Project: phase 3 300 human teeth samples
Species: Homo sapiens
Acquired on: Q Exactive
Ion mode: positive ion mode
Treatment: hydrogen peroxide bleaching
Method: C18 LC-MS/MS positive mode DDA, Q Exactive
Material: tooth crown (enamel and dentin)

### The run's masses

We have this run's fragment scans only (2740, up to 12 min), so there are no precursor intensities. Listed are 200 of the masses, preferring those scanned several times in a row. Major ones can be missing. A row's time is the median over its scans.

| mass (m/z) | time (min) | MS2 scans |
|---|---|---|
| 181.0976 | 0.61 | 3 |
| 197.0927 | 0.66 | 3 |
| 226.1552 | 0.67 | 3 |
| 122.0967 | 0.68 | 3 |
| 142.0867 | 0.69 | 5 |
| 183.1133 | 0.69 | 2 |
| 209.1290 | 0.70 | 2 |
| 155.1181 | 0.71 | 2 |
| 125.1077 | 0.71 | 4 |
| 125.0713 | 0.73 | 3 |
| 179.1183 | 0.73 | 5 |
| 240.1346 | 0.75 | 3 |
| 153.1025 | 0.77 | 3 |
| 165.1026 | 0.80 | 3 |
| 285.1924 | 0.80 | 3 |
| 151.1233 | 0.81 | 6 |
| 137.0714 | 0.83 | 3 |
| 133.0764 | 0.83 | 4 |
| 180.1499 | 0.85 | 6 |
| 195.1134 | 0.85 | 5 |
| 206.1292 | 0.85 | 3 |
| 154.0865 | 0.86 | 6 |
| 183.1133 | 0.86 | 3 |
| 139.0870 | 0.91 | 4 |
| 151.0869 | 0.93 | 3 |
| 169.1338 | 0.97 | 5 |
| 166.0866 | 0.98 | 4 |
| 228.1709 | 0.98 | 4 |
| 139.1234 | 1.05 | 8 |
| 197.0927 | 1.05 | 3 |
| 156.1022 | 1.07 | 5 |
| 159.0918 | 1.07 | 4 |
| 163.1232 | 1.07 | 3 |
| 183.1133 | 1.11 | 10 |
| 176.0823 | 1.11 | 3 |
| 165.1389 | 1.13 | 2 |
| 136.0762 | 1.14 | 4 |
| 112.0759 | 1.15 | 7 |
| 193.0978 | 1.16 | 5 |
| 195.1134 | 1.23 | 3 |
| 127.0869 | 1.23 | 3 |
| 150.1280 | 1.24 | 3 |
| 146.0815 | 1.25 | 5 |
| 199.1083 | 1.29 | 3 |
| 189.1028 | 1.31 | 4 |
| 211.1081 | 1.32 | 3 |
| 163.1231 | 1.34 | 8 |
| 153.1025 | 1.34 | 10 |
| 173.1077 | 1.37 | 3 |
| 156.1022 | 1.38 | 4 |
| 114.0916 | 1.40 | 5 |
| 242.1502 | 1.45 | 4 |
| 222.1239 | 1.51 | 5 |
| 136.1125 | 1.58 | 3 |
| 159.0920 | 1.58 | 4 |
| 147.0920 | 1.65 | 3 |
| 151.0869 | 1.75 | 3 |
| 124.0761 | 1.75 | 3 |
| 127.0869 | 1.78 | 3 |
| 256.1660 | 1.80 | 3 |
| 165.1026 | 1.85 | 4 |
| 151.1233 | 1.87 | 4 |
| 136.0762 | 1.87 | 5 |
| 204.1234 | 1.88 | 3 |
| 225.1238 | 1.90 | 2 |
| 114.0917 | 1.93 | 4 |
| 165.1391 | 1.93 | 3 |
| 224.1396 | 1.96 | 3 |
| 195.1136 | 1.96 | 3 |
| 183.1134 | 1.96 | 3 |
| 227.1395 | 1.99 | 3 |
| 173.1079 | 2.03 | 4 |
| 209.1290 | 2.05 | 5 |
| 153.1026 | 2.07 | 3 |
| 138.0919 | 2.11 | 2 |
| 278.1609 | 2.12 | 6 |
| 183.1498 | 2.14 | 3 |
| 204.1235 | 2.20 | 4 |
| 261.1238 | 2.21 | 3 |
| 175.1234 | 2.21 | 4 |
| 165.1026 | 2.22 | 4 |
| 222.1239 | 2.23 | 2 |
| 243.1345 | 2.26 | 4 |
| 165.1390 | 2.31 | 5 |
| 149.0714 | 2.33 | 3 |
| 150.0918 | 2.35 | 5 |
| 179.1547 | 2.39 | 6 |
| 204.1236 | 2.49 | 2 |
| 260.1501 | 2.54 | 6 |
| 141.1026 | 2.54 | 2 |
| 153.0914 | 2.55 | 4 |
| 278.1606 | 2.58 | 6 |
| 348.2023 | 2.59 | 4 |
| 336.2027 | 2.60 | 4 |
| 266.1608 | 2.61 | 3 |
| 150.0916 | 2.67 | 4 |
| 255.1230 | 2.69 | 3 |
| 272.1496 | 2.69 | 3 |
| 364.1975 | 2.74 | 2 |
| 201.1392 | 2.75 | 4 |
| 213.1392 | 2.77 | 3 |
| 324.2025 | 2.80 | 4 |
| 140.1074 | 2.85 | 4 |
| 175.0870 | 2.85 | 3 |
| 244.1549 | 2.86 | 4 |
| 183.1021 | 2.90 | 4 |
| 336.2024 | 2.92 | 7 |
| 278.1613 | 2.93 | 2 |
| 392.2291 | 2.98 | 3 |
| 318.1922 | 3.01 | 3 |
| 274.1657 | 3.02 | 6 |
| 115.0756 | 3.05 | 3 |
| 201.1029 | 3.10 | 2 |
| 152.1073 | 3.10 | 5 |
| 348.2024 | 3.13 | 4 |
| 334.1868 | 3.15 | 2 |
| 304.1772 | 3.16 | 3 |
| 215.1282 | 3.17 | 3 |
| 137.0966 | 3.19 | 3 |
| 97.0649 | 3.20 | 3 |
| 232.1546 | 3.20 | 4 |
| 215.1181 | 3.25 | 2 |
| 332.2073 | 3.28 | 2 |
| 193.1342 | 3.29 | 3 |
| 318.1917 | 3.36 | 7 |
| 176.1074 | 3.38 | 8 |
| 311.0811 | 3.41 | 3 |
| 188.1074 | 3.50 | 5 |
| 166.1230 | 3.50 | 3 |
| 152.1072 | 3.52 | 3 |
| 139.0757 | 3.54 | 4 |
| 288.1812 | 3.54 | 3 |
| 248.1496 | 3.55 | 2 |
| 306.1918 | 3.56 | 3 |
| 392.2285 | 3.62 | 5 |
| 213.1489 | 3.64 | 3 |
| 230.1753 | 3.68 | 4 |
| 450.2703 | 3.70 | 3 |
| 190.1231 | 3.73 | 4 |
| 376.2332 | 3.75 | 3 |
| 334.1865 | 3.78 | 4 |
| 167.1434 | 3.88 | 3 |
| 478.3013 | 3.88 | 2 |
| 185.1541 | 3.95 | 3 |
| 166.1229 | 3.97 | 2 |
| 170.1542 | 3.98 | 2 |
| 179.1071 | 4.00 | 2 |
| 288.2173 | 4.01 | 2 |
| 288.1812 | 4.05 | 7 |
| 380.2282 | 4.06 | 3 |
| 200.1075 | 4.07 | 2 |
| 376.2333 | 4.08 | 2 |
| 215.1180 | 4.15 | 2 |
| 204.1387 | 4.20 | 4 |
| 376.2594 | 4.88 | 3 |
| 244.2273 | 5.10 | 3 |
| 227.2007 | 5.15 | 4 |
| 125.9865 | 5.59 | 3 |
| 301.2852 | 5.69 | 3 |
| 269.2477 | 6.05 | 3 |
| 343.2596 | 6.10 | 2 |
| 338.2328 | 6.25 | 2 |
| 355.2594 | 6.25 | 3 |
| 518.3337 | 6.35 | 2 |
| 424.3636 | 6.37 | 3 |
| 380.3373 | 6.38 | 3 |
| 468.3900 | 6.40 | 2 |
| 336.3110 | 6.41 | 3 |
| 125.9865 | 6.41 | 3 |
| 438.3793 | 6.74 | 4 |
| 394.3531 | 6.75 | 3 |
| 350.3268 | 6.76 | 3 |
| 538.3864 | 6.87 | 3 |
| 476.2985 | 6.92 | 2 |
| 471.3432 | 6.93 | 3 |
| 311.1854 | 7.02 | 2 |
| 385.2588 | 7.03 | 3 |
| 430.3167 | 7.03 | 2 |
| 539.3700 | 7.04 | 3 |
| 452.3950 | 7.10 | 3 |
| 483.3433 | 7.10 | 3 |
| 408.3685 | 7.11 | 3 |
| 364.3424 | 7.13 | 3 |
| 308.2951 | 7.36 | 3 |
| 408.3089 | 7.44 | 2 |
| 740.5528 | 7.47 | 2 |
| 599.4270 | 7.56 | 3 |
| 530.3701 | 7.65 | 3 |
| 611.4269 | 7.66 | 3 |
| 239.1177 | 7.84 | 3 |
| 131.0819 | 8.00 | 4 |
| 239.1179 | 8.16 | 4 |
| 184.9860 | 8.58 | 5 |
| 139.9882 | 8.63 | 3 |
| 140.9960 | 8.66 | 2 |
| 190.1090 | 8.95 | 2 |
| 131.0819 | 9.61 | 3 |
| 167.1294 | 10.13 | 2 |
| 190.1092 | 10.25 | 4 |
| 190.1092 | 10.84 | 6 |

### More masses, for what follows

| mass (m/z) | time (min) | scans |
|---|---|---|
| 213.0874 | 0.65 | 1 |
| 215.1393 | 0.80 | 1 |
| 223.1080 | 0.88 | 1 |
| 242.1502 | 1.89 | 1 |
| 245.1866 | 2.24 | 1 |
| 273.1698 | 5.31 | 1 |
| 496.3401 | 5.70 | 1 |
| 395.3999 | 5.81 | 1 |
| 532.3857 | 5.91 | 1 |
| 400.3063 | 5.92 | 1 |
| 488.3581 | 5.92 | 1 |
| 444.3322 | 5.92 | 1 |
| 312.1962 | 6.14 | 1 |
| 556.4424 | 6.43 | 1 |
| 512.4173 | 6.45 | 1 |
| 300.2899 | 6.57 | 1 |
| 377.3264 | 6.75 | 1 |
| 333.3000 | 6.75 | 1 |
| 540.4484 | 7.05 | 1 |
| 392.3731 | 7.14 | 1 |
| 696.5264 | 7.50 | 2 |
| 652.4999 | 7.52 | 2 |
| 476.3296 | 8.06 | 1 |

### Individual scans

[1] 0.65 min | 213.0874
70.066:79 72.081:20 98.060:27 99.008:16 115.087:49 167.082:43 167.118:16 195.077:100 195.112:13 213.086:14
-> [M+H]+ of C9H12N2O4; a weak lead is 4-oxo-4-[(2-oxopiperidin-3-yl)amino]but-2-enoic acid, O=C(O)C=CC(=O)NC1CCCNC1=O or something close to it.
Candidates for C9H12N2O4 [M+H]+, with the chance of each: 4-oxo-4-[(2-oxopiperidin-3-yl)amino]but-2-enoic acid, O=C(O)C=CC(=O)NC1CCCNC1=O (0.20); something else (0.80)
Peak formulas, by exact mass: 213.086: C9H13N2O4+ precursor; 195.077: C9H11N2O3+ loss of H2O; 167.082: C8H11N2O2+ loss of CH2O2; 115.087: C5H11N2O+ loss of C4H2O3; 99.008: C4H3O3+; 98.060: C5H8NO+; 72.081: C4H10N+; 70.066: C4H8N+

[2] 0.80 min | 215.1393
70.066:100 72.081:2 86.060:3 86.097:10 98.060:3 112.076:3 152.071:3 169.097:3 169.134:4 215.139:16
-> Formula C10H18N2O3, ion [M+H]+. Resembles H-Pro-Val-OH (CC(C)C(NC(=O)C1CCCN1)C(=O)O) but not peak for peak; possibly an isomer.
Peak formulas, by exact mass: 215.139: C10H19N2O3+ precursor; 169.134: C9H17N2O+ loss of CH2O2; 86.097: C5H12N+; 72.081: C4H10N+; 70.066: C4H8N+

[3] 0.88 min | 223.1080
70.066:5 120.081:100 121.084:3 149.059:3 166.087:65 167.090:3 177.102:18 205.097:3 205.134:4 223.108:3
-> Level 2: Glycyl-L-phenylalanine | C11H14N2O3 | [M+H]+ | NCC(=O)NC(Cc1ccccc1)C(=O)O.
Peak formulas, by exact mass: 223.108: C11H15N2O3+ precursor; 205.097: C11H13N2O2+ loss of H2O; 177.102: C10H13N2O+ loss of CH2O2; 166.087: C9H12NO2+ from *NC(Cc1ccccc1)C(=O)O; 149.059: C9H9O2+ from *C(Cc1ccccc1)C(=O)O; 120.081: C8H10N+ phenylalanine immonium

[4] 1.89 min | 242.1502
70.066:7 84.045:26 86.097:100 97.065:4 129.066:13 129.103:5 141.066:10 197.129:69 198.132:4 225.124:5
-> [M+H]+ of C11H19N3O3; a weak lead is CC(C)CC1NC(=O)C(CCC(N)=O)NC1=O or something close to it. Class: Carboxylic acids and derivatives.
Peak formulas, by exact mass: 225.124: C11H17N2O3+ loss of NH3; 197.129: C10H17N2O2+ loss of CH3NO; 141.066: C6H9N2O2+; 129.103: C6H13N2O+; 129.066: C5H9N2O2+; 86.097: C5H12N+; 84.045: C4H6NO+; 70.066: C4H8N+

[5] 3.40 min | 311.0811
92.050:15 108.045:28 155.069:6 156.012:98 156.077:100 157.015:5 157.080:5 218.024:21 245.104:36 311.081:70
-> Putatively Sulfadimethoxine (C12H14N4O4S, [M+H]+): COc1cc(NS(=O)(=O)c2ccc(N)cc2)nc(OC)n1 The isomer Sulfadoxine (COc1ncnc(NS(=O)(=O)c2ccc(N)cc2)c1OC) fits about as well.
Peak formulas, by exact mass: 311.081: C12H15N4O4S+ precursor; 245.104: C12H13N4O2+ loss of H2O2S; 218.024: C6H8N3O4S+ loss of C6H7N; 156.077: C6H10N3O2+; 156.012: C6H6NO2S+; 108.045: C6H6NO+; 92.050: C6H6N+

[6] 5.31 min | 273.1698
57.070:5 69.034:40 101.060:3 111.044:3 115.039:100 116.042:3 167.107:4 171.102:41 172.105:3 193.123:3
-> [M+H]+ of C14H24O5; best candidate, uncertain: dibutyl oxolane-2,5-dicarboxylate, CCCCOC(=O)C1CCC(C(=O)OCCCC)O1.
Candidates for C14H24O5 [M+H]+, with the chance of each: dibutyl oxolane-2,5-dicarboxylate, CCCCOC(=O)C1CCC(C(=O)OCCCC)O1 (0.54); bis(2-methylpropyl) oxolane-2,5-dicarboxylate, CC(C)COC(=O)C1CCC(C(=O)OCC(C)C)O1 (0.06); something else (0.40)
Peak formulas, by exact mass: 171.102: C9H15O3+; 167.107: C10H15O2+; 115.039: C5H7O3+; 69.034: C4H5O+; 57.070: C4H9+

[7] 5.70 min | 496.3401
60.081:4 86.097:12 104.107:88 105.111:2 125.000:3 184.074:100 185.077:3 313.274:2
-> lysophosphatidylcholine; LPC 16:0; C24H50NO7P; [M+H]+. The spectrum gives chain length, not branching or attachment site.
Peak formulas, by exact mass: 184.074: C5H15NO4P+; 104.107: C5H14NO+; 86.097: C5H12N+; 60.081: C3H10N+

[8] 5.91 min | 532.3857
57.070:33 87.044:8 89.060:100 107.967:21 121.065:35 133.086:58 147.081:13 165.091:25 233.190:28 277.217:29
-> [M+NH4]+ of C28H50O8, probably CC(C)(C)CC(C)(C)c1ccc(OCCOCCOCCOCCOCCOCCOCCO)cc1.
Candidates for C28H50O8 [M+NH4]+, with the chance of each: CC(C)(C)CC(C)(C)c1ccc(OCCOCCOCCOCCOCCOCCOCCO)cc1 (0.78); something else (0.22)
Peak formulas, by exact mass: 277.217: C18H29O2+ from *CCOCCOc1ccc(C(C)(C)CC(C)(C)C)cc1; 233.190: C16H25O+ from *CCOc1ccc(C(C)(C)CC(C)(C)C)cc1; 165.091: C10H13O2+; 147.081: C10H11O+; 121.065: C8H9O+; 87.044: C4H7O2+; 57.070: C4H9+ from *C(C)(C)C

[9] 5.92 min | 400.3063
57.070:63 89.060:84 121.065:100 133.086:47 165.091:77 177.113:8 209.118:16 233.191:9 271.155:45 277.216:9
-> [M+NH4]+ of C22H38O5, probably Triton X-45(n=4), CC(C)(C)CC(C)(C)c1ccc(OCCOCCOCCOCCO)cc1.
Candidates for C22H38O5 [M+NH4]+, with the chance of each: Triton X-45(n=4), CC(C)(C)CC(C)(C)c1ccc(OCCOCCOCCOCCO)cc1 (0.79); something else (0.21)
Peak formulas, by exact mass: 271.155: C14H23O5+ from *c1ccc(OCCOCCOCCOCCO)cc1; 209.118: C12H17O3+; 165.091: C10H13O2+; 121.065: C8H9O+; 57.070: C4H9+ from *C(C)(C)C

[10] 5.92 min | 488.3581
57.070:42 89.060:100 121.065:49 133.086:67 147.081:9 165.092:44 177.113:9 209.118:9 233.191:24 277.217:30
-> [M+NH4]+ of C26H46O7, probably CC(C)(C)CC(C)(C)c1ccc(OCCOCCOCCOCCOCCOCCO)cc1.
Candidates for C26H46O7 [M+NH4]+, with the chance of each: CC(C)(C)CC(C)(C)c1ccc(OCCOCCOCCOCCOCCOCCO)cc1 (0.77); something else (0.23)
Peak formulas, by exact mass: 233.191: C16H25O+ from *CCOc1ccc(C(C)(C)CC(C)(C)C)cc1; 209.118: C12H17O3+; 165.092: C10H13O2+; 147.081: C10H11O+; 121.065: C8H9O+; 57.070: C4H9+ from *C(C)(C)C

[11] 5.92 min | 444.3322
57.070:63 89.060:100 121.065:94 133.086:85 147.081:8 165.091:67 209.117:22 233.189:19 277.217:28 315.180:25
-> [M+NH4]+ of C24H42O6, probably CC(C)(C)CC(C)(C)c1ccc(OCCOCCOCCOCCOCCO)cc1.
Candidates for C24H42O6 [M+NH4]+, with the chance of each: CC(C)(C)CC(C)(C)c1ccc(OCCOCCOCCOCCOCCO)cc1 (0.75); something else (0.25)
Peak formulas, by exact mass: 315.180: C16H27O6+ from *c1ccc(OCCOCCOCCOCCOCCO)cc1; 209.117: C12H17O3+; 165.091: C10H13O2+; 147.081: C10H11O+; 121.065: C8H9O+; 57.070: C4H9+ from *C(C)(C)C

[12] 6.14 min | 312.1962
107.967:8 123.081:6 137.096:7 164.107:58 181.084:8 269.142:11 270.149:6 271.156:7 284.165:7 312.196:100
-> [M+H]+ of C20H25NO2; a weak lead is CC1=CC(=O)C(C(C)C)=CC1=Nc1cc(C(C)C)c(O)cc1C or something close to it.
Candidates for C20H25NO2 [M+H]+, with the chance of each: CC1=CC(=O)C(C(C)C)=CC1=Nc1cc(C(C)C)c(O)cc1C (0.42); CC1=C(C)C(=Nc2c(C)c(C)c(O)c(C)c2C)C(C)=C(C)C1=O (0.05); something else (0.53)
Peak formulas, by exact mass: 312.196: C20H26NO2+ precursor; 284.165: C18H22NO2+ loss of C2H4; 271.156: C17H21NO2+•; 270.149: C17H20NO2+ loss of C3H6; 269.142: C17H19NO2+•; 164.107: C10H14NO+; 137.096: C9H13O+; 123.081: C8H11O+

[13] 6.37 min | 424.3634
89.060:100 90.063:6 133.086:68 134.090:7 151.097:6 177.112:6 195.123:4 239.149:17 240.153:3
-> Likely Laureth-5, CCCCCCCCCCCCOCCOCCOCCOCCOCCO or a close isomer (C22H46O6, [M+NH4]+).
Candidates for C22H46O6 [M+NH4]+, with the chance of each: Laureth-5, CCCCCCCCCCCCOCCOCCOCCOCCOCCO (0.49); CCCCCCCCCCC(C)OCCOCCOCCOCCOCCO (0.17); CCCCCCCCCC(CC)OCCOCCOCCOCCOCCO (0.09); CCCCCCCC(CCCC)OCCOCCOCCOCCOCCO (0.04); something else (0.21)
Peak formulas, by exact mass: 239.149: C10H23O6+; 151.097: C6H15O4+

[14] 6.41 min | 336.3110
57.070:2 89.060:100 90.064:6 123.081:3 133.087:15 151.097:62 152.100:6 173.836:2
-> Likely Triethylene Glycol Monododecyl Ether, CCCCCCCCCCCCOCCOCCOCCO or a close isomer (C18H38O4, [M+NH4]+).
Peak formulas, by exact mass: 151.097: C6H15O4+

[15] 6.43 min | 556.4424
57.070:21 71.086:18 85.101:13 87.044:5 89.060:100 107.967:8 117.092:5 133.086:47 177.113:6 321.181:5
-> Likely Octaethylene glycol monododecyl ether, CCCCCCCCCCCCOCCOCCOCCOCCOCCOCCOCCOCCO or a close isomer (C28H58O9, [M+NH4]+).
Peak formulas, by exact mass: 177.113: C8H17O4+; 133.086: C6H13O3+; 117.092: C6H13O2+; 89.060: C4H9O2+; 87.044: C4H7O2+; 85.101: C6H13+; 71.086: C5H11+; 57.070: C4H9+

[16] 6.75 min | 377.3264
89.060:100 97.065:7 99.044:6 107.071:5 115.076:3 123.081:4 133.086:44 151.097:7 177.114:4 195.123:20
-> [M+H]+ of C21H44O5; a weak lead is 2-[2-[2-(2-tridecoxyethoxy)ethoxy]ethoxy]ethanol, CCCCCCCCCCCCCOCCOCCOCCOCCO or something close to it. Class: Organooxygen compounds.
Candidates for C21H44O5 [M+H]+, with the chance of each: 2-[2-[2-(2-tridecoxyethoxy)ethoxy]ethoxy]ethanol, CCCCCCCCCCCCCOCCOCCOCCOCCO (0.42); something else (0.58)
Peak formulas, by exact mass: 195.123: C8H19O5+; 151.097: C6H15O4+; 123.081: C8H11O+; 107.071: C4H11O3+; 99.044: C5H7O2+; 97.065: C6H9O+

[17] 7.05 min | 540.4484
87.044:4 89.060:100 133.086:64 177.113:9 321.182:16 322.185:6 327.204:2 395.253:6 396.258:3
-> [M+NH4]+ of C28H58O8; a weak lead is CCCCCCCCCCCCCCOCCOCCOCCOCCOCCOCCOCCO or something close to it.
Peak formulas, by exact mass: 87.044: C4H7O2+

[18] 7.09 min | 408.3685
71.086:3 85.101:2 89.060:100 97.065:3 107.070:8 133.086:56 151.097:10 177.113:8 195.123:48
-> [M+NH4]+ of C22H46O5; a weak lead is 2-[2-[2-(2-tetradecoxyethoxy)ethoxy]ethoxy]ethanol, CCCCCCCCCCCCCCOCCOCCOCCOCCO or something close to it. Class: Organooxygen compounds.
Peak formulas, by exact mass: 195.123: C8H19O5+; 151.097: C6H15O4+; 107.070: C4H11O3+

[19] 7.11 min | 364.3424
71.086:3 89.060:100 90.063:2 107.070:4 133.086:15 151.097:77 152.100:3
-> [M+NH4]+ of C20H42O4; a weak lead is 2-[2-(2-tetradecoxyethoxy)ethoxy]ethanol, CCCCCCCCCCCCCCOCCOCCOCCO or something close to it.
Peak formulas, by exact mass: 151.097: C6H15O4+

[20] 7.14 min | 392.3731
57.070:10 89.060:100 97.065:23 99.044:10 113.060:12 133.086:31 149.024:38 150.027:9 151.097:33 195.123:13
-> [M+NH4]+ of C22H46O4; a weak lead is 2-[2-(2-hexadecoxyethoxy)ethoxy]ethanol, CCCCCCCCCCCCCCCCOCCOCCOCCO or something close to it. This scan alone may not settle the call.
Peak formulas, by exact mass: 151.097: C6H15O4+; 113.060: C6H9O2+; 99.044: C5H7O2+; 97.065: C6H9O+; 57.070: C4H9+

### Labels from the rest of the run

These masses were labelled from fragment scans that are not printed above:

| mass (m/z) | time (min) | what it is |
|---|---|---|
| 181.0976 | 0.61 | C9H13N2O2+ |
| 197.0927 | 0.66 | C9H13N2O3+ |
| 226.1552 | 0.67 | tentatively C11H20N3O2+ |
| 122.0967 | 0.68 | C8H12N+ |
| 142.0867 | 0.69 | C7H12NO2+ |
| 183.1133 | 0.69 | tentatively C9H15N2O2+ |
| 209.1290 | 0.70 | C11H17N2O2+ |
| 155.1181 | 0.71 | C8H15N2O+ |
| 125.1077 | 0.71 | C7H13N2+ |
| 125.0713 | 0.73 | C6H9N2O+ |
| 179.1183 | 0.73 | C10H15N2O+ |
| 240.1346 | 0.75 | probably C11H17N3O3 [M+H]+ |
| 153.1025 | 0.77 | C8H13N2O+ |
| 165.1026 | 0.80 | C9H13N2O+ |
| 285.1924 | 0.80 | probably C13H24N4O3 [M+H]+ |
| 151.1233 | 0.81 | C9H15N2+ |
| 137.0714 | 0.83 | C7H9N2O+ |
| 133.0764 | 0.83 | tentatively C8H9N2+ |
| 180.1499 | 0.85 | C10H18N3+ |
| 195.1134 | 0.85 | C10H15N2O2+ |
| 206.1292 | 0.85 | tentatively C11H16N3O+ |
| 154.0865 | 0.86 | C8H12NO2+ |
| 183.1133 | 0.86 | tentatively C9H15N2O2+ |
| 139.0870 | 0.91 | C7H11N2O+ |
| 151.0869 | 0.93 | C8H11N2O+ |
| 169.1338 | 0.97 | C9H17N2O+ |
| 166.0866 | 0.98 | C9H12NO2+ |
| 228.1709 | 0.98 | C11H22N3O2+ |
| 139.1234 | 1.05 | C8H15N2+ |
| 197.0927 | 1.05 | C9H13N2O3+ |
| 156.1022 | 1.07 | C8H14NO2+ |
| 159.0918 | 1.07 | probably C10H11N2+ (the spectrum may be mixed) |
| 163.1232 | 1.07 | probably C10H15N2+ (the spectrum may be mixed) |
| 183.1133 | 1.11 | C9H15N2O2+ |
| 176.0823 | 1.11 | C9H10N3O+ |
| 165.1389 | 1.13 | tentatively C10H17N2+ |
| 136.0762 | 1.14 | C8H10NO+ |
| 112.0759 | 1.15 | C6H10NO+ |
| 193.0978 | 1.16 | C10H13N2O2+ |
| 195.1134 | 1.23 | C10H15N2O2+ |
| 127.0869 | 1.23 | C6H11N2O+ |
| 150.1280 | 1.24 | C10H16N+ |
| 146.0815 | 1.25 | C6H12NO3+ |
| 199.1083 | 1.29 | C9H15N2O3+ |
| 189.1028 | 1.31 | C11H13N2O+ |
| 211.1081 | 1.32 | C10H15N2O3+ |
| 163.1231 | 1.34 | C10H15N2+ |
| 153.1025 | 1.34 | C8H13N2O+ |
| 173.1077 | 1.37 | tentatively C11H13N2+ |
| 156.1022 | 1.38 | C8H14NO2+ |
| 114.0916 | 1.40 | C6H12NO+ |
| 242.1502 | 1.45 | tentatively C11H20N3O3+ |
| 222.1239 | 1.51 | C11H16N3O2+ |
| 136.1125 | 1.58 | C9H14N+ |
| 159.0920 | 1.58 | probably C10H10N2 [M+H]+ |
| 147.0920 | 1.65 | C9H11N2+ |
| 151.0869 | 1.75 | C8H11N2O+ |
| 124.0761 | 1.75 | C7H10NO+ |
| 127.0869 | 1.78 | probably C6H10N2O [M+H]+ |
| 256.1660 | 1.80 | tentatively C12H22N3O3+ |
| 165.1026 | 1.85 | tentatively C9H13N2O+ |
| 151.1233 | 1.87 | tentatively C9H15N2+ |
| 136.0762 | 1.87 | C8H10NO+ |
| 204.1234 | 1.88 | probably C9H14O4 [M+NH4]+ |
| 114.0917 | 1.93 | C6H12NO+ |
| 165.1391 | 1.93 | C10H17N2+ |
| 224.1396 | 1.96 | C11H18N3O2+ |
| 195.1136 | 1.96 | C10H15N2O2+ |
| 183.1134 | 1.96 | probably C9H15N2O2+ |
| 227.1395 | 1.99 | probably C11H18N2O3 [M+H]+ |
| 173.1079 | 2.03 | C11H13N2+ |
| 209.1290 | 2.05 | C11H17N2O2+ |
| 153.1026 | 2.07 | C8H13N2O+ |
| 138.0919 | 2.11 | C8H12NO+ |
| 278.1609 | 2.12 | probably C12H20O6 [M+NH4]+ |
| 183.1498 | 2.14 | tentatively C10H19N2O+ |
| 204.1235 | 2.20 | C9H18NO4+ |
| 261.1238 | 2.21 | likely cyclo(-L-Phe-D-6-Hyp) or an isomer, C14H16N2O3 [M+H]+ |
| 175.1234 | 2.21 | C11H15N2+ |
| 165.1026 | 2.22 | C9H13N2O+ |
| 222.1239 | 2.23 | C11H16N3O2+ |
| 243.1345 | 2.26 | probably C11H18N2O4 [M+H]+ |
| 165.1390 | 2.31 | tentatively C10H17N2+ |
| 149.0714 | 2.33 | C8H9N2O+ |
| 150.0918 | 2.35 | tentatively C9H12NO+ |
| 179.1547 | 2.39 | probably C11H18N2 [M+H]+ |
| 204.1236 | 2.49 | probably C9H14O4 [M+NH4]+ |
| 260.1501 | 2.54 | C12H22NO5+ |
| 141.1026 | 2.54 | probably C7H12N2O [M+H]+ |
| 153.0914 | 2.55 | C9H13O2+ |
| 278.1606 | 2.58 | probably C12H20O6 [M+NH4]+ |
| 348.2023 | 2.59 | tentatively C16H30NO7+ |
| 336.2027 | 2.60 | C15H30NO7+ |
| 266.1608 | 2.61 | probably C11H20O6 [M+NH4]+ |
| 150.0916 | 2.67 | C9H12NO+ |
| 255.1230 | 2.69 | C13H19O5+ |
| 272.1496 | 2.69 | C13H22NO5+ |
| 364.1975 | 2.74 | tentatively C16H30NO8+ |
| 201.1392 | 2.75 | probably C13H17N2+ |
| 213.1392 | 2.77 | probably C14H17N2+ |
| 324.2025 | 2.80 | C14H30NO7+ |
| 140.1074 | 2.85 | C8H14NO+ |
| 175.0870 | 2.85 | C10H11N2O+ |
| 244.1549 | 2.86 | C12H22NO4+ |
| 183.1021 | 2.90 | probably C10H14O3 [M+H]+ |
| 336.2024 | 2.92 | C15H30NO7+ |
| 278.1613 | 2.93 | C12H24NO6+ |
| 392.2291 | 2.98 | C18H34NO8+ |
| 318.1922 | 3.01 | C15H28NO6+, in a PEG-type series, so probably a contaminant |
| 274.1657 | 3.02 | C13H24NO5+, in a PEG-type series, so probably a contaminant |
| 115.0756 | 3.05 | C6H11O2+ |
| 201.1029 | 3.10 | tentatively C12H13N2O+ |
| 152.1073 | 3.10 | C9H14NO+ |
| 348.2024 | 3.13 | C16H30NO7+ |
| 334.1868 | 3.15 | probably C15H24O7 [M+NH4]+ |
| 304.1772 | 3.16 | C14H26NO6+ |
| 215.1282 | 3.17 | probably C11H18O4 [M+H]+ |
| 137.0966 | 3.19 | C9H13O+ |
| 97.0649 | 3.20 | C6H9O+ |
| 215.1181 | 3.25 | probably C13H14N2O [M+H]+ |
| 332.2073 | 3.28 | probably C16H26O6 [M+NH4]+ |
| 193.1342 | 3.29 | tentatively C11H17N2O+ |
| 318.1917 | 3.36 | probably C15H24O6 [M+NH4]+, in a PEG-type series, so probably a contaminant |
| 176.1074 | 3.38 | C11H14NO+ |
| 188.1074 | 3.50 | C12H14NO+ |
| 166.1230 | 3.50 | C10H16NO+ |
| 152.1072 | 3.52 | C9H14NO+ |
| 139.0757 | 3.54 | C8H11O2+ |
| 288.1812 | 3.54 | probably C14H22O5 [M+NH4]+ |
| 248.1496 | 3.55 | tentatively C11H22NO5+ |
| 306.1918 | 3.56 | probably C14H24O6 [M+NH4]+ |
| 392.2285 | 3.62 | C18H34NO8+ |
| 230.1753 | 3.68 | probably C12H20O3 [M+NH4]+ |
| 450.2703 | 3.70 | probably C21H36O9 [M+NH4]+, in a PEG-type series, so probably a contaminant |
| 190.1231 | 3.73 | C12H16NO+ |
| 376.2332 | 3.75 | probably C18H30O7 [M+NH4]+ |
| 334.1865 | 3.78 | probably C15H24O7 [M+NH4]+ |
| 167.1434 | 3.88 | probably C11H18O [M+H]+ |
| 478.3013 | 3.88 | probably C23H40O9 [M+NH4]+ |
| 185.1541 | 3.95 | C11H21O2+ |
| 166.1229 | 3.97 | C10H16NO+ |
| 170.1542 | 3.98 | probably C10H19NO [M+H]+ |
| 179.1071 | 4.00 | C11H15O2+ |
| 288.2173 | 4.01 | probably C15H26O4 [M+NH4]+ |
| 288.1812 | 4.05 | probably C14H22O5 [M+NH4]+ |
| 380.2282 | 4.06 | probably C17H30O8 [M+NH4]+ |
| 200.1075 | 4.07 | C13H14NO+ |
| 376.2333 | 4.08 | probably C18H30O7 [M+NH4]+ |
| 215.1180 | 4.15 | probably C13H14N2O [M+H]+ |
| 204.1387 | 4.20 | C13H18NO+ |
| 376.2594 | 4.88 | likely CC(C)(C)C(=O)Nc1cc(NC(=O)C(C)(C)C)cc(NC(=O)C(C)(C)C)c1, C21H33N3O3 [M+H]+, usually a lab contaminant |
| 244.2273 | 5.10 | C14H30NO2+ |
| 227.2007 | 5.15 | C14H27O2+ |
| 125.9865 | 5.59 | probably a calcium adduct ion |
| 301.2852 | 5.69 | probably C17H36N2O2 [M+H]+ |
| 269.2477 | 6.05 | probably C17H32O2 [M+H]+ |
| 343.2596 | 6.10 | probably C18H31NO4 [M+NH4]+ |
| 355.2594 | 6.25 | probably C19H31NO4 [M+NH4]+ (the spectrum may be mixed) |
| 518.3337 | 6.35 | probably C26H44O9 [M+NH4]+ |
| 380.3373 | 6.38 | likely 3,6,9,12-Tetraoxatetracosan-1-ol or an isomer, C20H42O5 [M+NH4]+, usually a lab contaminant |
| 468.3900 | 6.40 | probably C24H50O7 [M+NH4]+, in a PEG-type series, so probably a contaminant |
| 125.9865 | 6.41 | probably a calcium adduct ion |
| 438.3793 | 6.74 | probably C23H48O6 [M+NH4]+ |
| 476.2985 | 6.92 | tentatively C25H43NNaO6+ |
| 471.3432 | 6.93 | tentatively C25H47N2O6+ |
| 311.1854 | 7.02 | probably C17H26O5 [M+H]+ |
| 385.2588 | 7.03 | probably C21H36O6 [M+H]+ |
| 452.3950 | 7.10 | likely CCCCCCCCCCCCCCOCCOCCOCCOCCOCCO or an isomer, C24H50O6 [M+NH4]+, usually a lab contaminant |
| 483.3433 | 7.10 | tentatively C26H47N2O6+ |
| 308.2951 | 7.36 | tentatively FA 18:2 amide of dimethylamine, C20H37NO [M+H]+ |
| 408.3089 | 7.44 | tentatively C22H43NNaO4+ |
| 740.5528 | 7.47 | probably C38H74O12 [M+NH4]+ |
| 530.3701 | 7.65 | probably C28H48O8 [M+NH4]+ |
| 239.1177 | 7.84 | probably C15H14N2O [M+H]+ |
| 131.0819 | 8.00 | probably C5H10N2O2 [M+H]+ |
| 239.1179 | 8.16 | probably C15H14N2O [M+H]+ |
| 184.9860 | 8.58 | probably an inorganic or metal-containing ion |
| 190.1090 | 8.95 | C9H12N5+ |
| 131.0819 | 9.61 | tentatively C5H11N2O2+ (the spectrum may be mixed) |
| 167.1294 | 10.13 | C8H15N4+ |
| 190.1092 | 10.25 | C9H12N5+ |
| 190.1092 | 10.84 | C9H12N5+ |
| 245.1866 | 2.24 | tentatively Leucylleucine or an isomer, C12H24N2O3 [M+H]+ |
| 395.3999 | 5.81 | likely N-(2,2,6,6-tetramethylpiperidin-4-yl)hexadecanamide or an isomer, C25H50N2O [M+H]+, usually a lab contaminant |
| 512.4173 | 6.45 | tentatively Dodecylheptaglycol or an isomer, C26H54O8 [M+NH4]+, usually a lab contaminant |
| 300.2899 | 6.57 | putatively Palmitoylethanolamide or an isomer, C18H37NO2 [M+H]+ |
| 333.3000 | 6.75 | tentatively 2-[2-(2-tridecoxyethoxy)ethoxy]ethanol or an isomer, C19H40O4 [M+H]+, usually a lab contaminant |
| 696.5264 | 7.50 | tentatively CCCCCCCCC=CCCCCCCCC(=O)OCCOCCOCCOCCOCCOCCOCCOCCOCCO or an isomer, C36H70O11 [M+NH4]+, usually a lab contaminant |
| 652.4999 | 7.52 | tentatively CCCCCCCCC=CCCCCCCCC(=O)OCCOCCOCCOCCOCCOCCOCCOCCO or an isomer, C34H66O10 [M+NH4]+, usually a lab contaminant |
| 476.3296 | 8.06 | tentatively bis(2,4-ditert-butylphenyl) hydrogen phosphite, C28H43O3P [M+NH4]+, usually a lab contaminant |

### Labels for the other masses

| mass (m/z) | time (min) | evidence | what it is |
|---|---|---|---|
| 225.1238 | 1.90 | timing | probably [M+H-NH3]+ of the molecule that gives 242.1502 (tentatively CC(C)CC1NC(=O)C(CCC(N)=O)NC1=O or an isomer) |
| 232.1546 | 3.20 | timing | probably [M+NH4]+ of the molecule that gives 215.1282 (C11H18O4) |
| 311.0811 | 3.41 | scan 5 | putatively Sulfadimethoxine or an isomer, C12H14N4O4S [M+H]+, often an added standard |
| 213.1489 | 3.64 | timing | probably [M+H]+ of the molecule that gives 230.1753 (C12H20O3) |
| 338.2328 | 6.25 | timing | probably [M+H]+ of the molecule that gives 355.2594 (C19H31NO4) |
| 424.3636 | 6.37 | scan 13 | likely Laureth-5 or an isomer, C22H46O6 [M+NH4]+, usually a lab contaminant |
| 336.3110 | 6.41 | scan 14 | likely Triethylene Glycol Monododecyl Ether or an isomer, C18H38O4 [M+NH4]+, usually a lab contaminant |
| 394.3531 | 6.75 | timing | probably [M+NH4]+ of the molecule that gives 377.3264 (C21H44O5), usually a lab contaminant |
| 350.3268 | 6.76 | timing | probably [M+NH4]+ of the molecule that gives 333.3000 (tentatively 2-[2-(2-tridecoxyethoxy)ethoxy]ethanol or an isomer), usually a lab contaminant |
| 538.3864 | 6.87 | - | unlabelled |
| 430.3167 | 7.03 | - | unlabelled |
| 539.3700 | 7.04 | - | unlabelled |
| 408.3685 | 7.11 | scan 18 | tentatively 2-[2-[2-(2-tetradecoxyethoxy)ethoxy]ethoxy]ethanol or an isomer, C22H46O5 [M+NH4]+, usually a lab contaminant |
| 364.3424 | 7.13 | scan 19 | tentatively 2-[2-(2-tetradecoxyethoxy)ethoxy]ethanol or an isomer, C20H42O4 [M+NH4]+, usually a lab contaminant |
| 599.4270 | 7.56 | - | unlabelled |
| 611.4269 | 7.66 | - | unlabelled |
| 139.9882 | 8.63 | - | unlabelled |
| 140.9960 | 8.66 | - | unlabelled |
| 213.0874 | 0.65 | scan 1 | tentatively 4-oxo-4-[(2-oxopiperidin-3-yl)amino]but-2-enoic acid or an isomer, C9H12N2O4 [M+H]+ |
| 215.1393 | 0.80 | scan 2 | tentatively H-Pro-Val-OH or an isomer, C10H18N2O3 [M+H]+ |
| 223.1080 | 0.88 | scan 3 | putatively Glycyl-L-phenylalanine, C11H14N2O3 [M+H]+ |
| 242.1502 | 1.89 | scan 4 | tentatively CC(C)CC1NC(=O)C(CCC(N)=O)NC1=O or an isomer, C11H19N3O3 [M+H]+ |
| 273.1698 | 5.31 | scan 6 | tentatively dibutyl oxolane-2,5-dicarboxylate, C14H24O5 [M+H]+ |
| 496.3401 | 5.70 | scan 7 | LPC 16:0, C24H50NO7P [M+H]+ |
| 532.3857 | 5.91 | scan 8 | likely CC(C)(C)CC(C)(C)c1ccc(OCCOCCOCCOCCOCCOCCOCCO)cc1, C28H50O8 [M+NH4]+, usually a lab contaminant |
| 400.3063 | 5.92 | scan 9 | likely Triton X-45(n=4), C22H38O5 [M+NH4]+, usually a lab contaminant |
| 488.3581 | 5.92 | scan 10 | likely CC(C)(C)CC(C)(C)c1ccc(OCCOCCOCCOCCOCCOCCO)cc1, C26H46O7 [M+NH4]+, usually a lab contaminant |
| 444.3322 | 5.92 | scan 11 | likely CC(C)(C)CC(C)(C)c1ccc(OCCOCCOCCOCCOCCO)cc1, C24H42O6 [M+NH4]+, usually a lab contaminant |
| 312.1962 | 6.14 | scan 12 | tentatively CC1=CC(=O)C(C(C)C)=CC1=Nc1cc(C(C)C)c(O)cc1C or an isomer, C20H25NO2 [M+H]+ |
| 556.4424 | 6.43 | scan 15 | likely Octaethylene glycol monododecyl ether or an isomer, C28H58O9 [M+NH4]+, usually a lab contaminant |
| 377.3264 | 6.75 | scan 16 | tentatively 2-[2-[2-(2-tridecoxyethoxy)ethoxy]ethoxy]ethanol or an isomer, C21H44O5 [M+H]+, usually a lab contaminant |
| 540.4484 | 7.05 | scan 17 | tentatively CCCCCCCCCCCCCCOCCOCCOCCOCCOCCOCCOCCO or an isomer, C28H58O8 [M+NH4]+, usually a lab contaminant |
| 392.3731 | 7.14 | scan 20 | tentatively 2-[2-(2-hexadecoxyethoxy)ethoxy]ethanol or an isomer, C22H46O4 [M+NH4]+, usually a lab contaminant |

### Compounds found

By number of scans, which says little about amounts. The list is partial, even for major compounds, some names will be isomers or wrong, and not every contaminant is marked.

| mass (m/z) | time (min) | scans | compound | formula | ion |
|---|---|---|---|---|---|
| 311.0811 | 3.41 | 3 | putatively Sulfadimethoxine or an isomer, often an added standard | C12H14N4O4S | [M+H]+ |
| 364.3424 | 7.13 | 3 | tentatively 2-[2-(2-tetradecoxyethoxy)ethoxy]ethanol or an isomer, usually a lab contaminant | C20H42O4 | [M+NH4]+ |
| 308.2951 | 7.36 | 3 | tentatively FA 18:2 amide of dimethylamine | C20H37NO | [M+H]+ |
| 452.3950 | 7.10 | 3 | likely CCCCCCCCCCCCCCOCCOCCOCCOCCOCCO or an isomer, usually a lab contaminant | C24H50O6 | [M+NH4]+ |
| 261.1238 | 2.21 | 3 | likely cyclo(-L-Phe-D-6-Hyp) or an isomer | C14H16N2O3 | [M+H]+ |
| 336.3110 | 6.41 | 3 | likely Triethylene Glycol Monododecyl Ether or an isomer, usually a lab contaminant | C18H38O4 | [M+NH4]+ |
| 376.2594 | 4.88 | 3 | likely CC(C)(C)C(=O)Nc1cc(NC(=O)C(C)(C)C)cc(NC(=O)C(C)(C)C)c1, usually a lab contaminant | C21H33N3O3 | [M+H]+ |
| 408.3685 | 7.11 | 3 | tentatively 2-[2-[2-(2-tetradecoxyethoxy)ethoxy]ethoxy]ethanol or an isomer, usually a lab contaminant | C22H46O5 | [M+NH4]+ |
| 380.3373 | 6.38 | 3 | likely 3,6,9,12-Tetraoxatetracosan-1-ol or an isomer, usually a lab contaminant | C20H42O5 | [M+NH4]+ |
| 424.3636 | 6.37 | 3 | likely Laureth-5 or an isomer, usually a lab contaminant | C22H46O6 | [M+NH4]+ |
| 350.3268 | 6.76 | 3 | tentatively 2-[2-(2-tridecoxyethoxy)ethoxy]ethanol or an isomer, usually a lab contaminant | C19H40O4 | probably [M+NH4]+ |
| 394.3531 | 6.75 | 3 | tentatively 2-[2-[2-(2-tridecoxyethoxy)ethoxy]ethoxy]ethanol or an isomer, usually a lab contaminant | C21H44O5 | probably [M+NH4]+ |
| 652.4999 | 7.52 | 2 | tentatively CCCCCCCCC=CCCCCCCCC(=O)OCCOCCOCCOCCOCCOCCOCCOCCO or an isomer, usually a lab contaminant | C34H66O10 | [M+NH4]+ |
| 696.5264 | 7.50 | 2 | tentatively CCCCCCCCC=CCCCCCCCC(=O)OCCOCCOCCOCCOCCOCCOCCOCCOCCO or an isomer, usually a lab contaminant | C36H70O11 | [M+NH4]+ |
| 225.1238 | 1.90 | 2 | tentatively CC(C)CC1NC(=O)C(CCC(N)=O)NC1=O or an isomer | C11H19N3O3 | probably [M+H-NH3]+ |
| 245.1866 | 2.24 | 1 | tentatively Leucylleucine or an isomer | C12H24N2O3 | [M+H]+ |
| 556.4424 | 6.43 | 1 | likely Octaethylene glycol monododecyl ether or an isomer, usually a lab contaminant | C28H58O9 | [M+NH4]+ |
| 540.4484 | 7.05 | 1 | tentatively CCCCCCCCCCCCCCOCCOCCOCCOCCOCCOCCOCCO or an isomer, usually a lab contaminant | C28H58O8 | [M+NH4]+ |
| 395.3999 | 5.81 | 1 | likely N-(2,2,6,6-tetramethylpiperidin-4-yl)hexadecanamide or an isomer, usually a lab contaminant | C25H50N2O | [M+H]+ |
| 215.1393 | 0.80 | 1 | tentatively H-Pro-Val-OH or an isomer | C10H18N2O3 | [M+H]+ |
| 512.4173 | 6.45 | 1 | tentatively Dodecylheptaglycol or an isomer, usually a lab contaminant | C26H54O8 | [M+NH4]+ |
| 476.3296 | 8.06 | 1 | tentatively bis(2,4-ditert-butylphenyl) hydrogen phosphite, usually a lab contaminant | C28H43O3P | [M+NH4]+ |
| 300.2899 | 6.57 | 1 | putatively Palmitoylethanolamide or an isomer | C18H37NO2 | [M+H]+ |
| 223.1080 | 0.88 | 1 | putatively Glycyl-L-phenylalanine | C11H14N2O3 | [M+H]+ |
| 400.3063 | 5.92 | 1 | likely Triton X-45(n=4), usually a lab contaminant | C22H38O5 | [M+NH4]+ |
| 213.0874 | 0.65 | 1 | tentatively 4-oxo-4-[(2-oxopiperidin-3-yl)amino]but-2-enoic acid or an isomer | C9H12N2O4 | [M+H]+ |
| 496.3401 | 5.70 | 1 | LPC 16:0 | C24H50NO7P | [M+H]+ |
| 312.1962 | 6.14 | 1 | tentatively CC1=CC(=O)C(C(C)C)=CC1=Nc1cc(C(C)C)c(O)cc1C or an isomer | C20H25NO2 | [M+H]+ |
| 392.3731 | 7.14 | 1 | tentatively 2-[2-(2-hexadecoxyethoxy)ethoxy]ethanol or an isomer, usually a lab contaminant | C22H46O4 | [M+NH4]+ |
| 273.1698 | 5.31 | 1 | tentatively dibutyl oxolane-2,5-dicarboxylate | C14H24O5 | [M+H]+ |
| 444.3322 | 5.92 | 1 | likely CC(C)(C)CC(C)(C)c1ccc(OCCOCCOCCOCCOCCO)cc1, usually a lab contaminant | C24H42O6 | [M+NH4]+ |
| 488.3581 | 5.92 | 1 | likely CC(C)(C)CC(C)(C)c1ccc(OCCOCCOCCOCCOCCOCCO)cc1, usually a lab contaminant | C26H46O7 | [M+NH4]+ |
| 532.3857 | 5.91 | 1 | likely CC(C)(C)CC(C)(C)c1ccc(OCCOCCOCCOCCOCCOCCOCCO)cc1, usually a lab contaminant | C28H50O8 | [M+NH4]+ |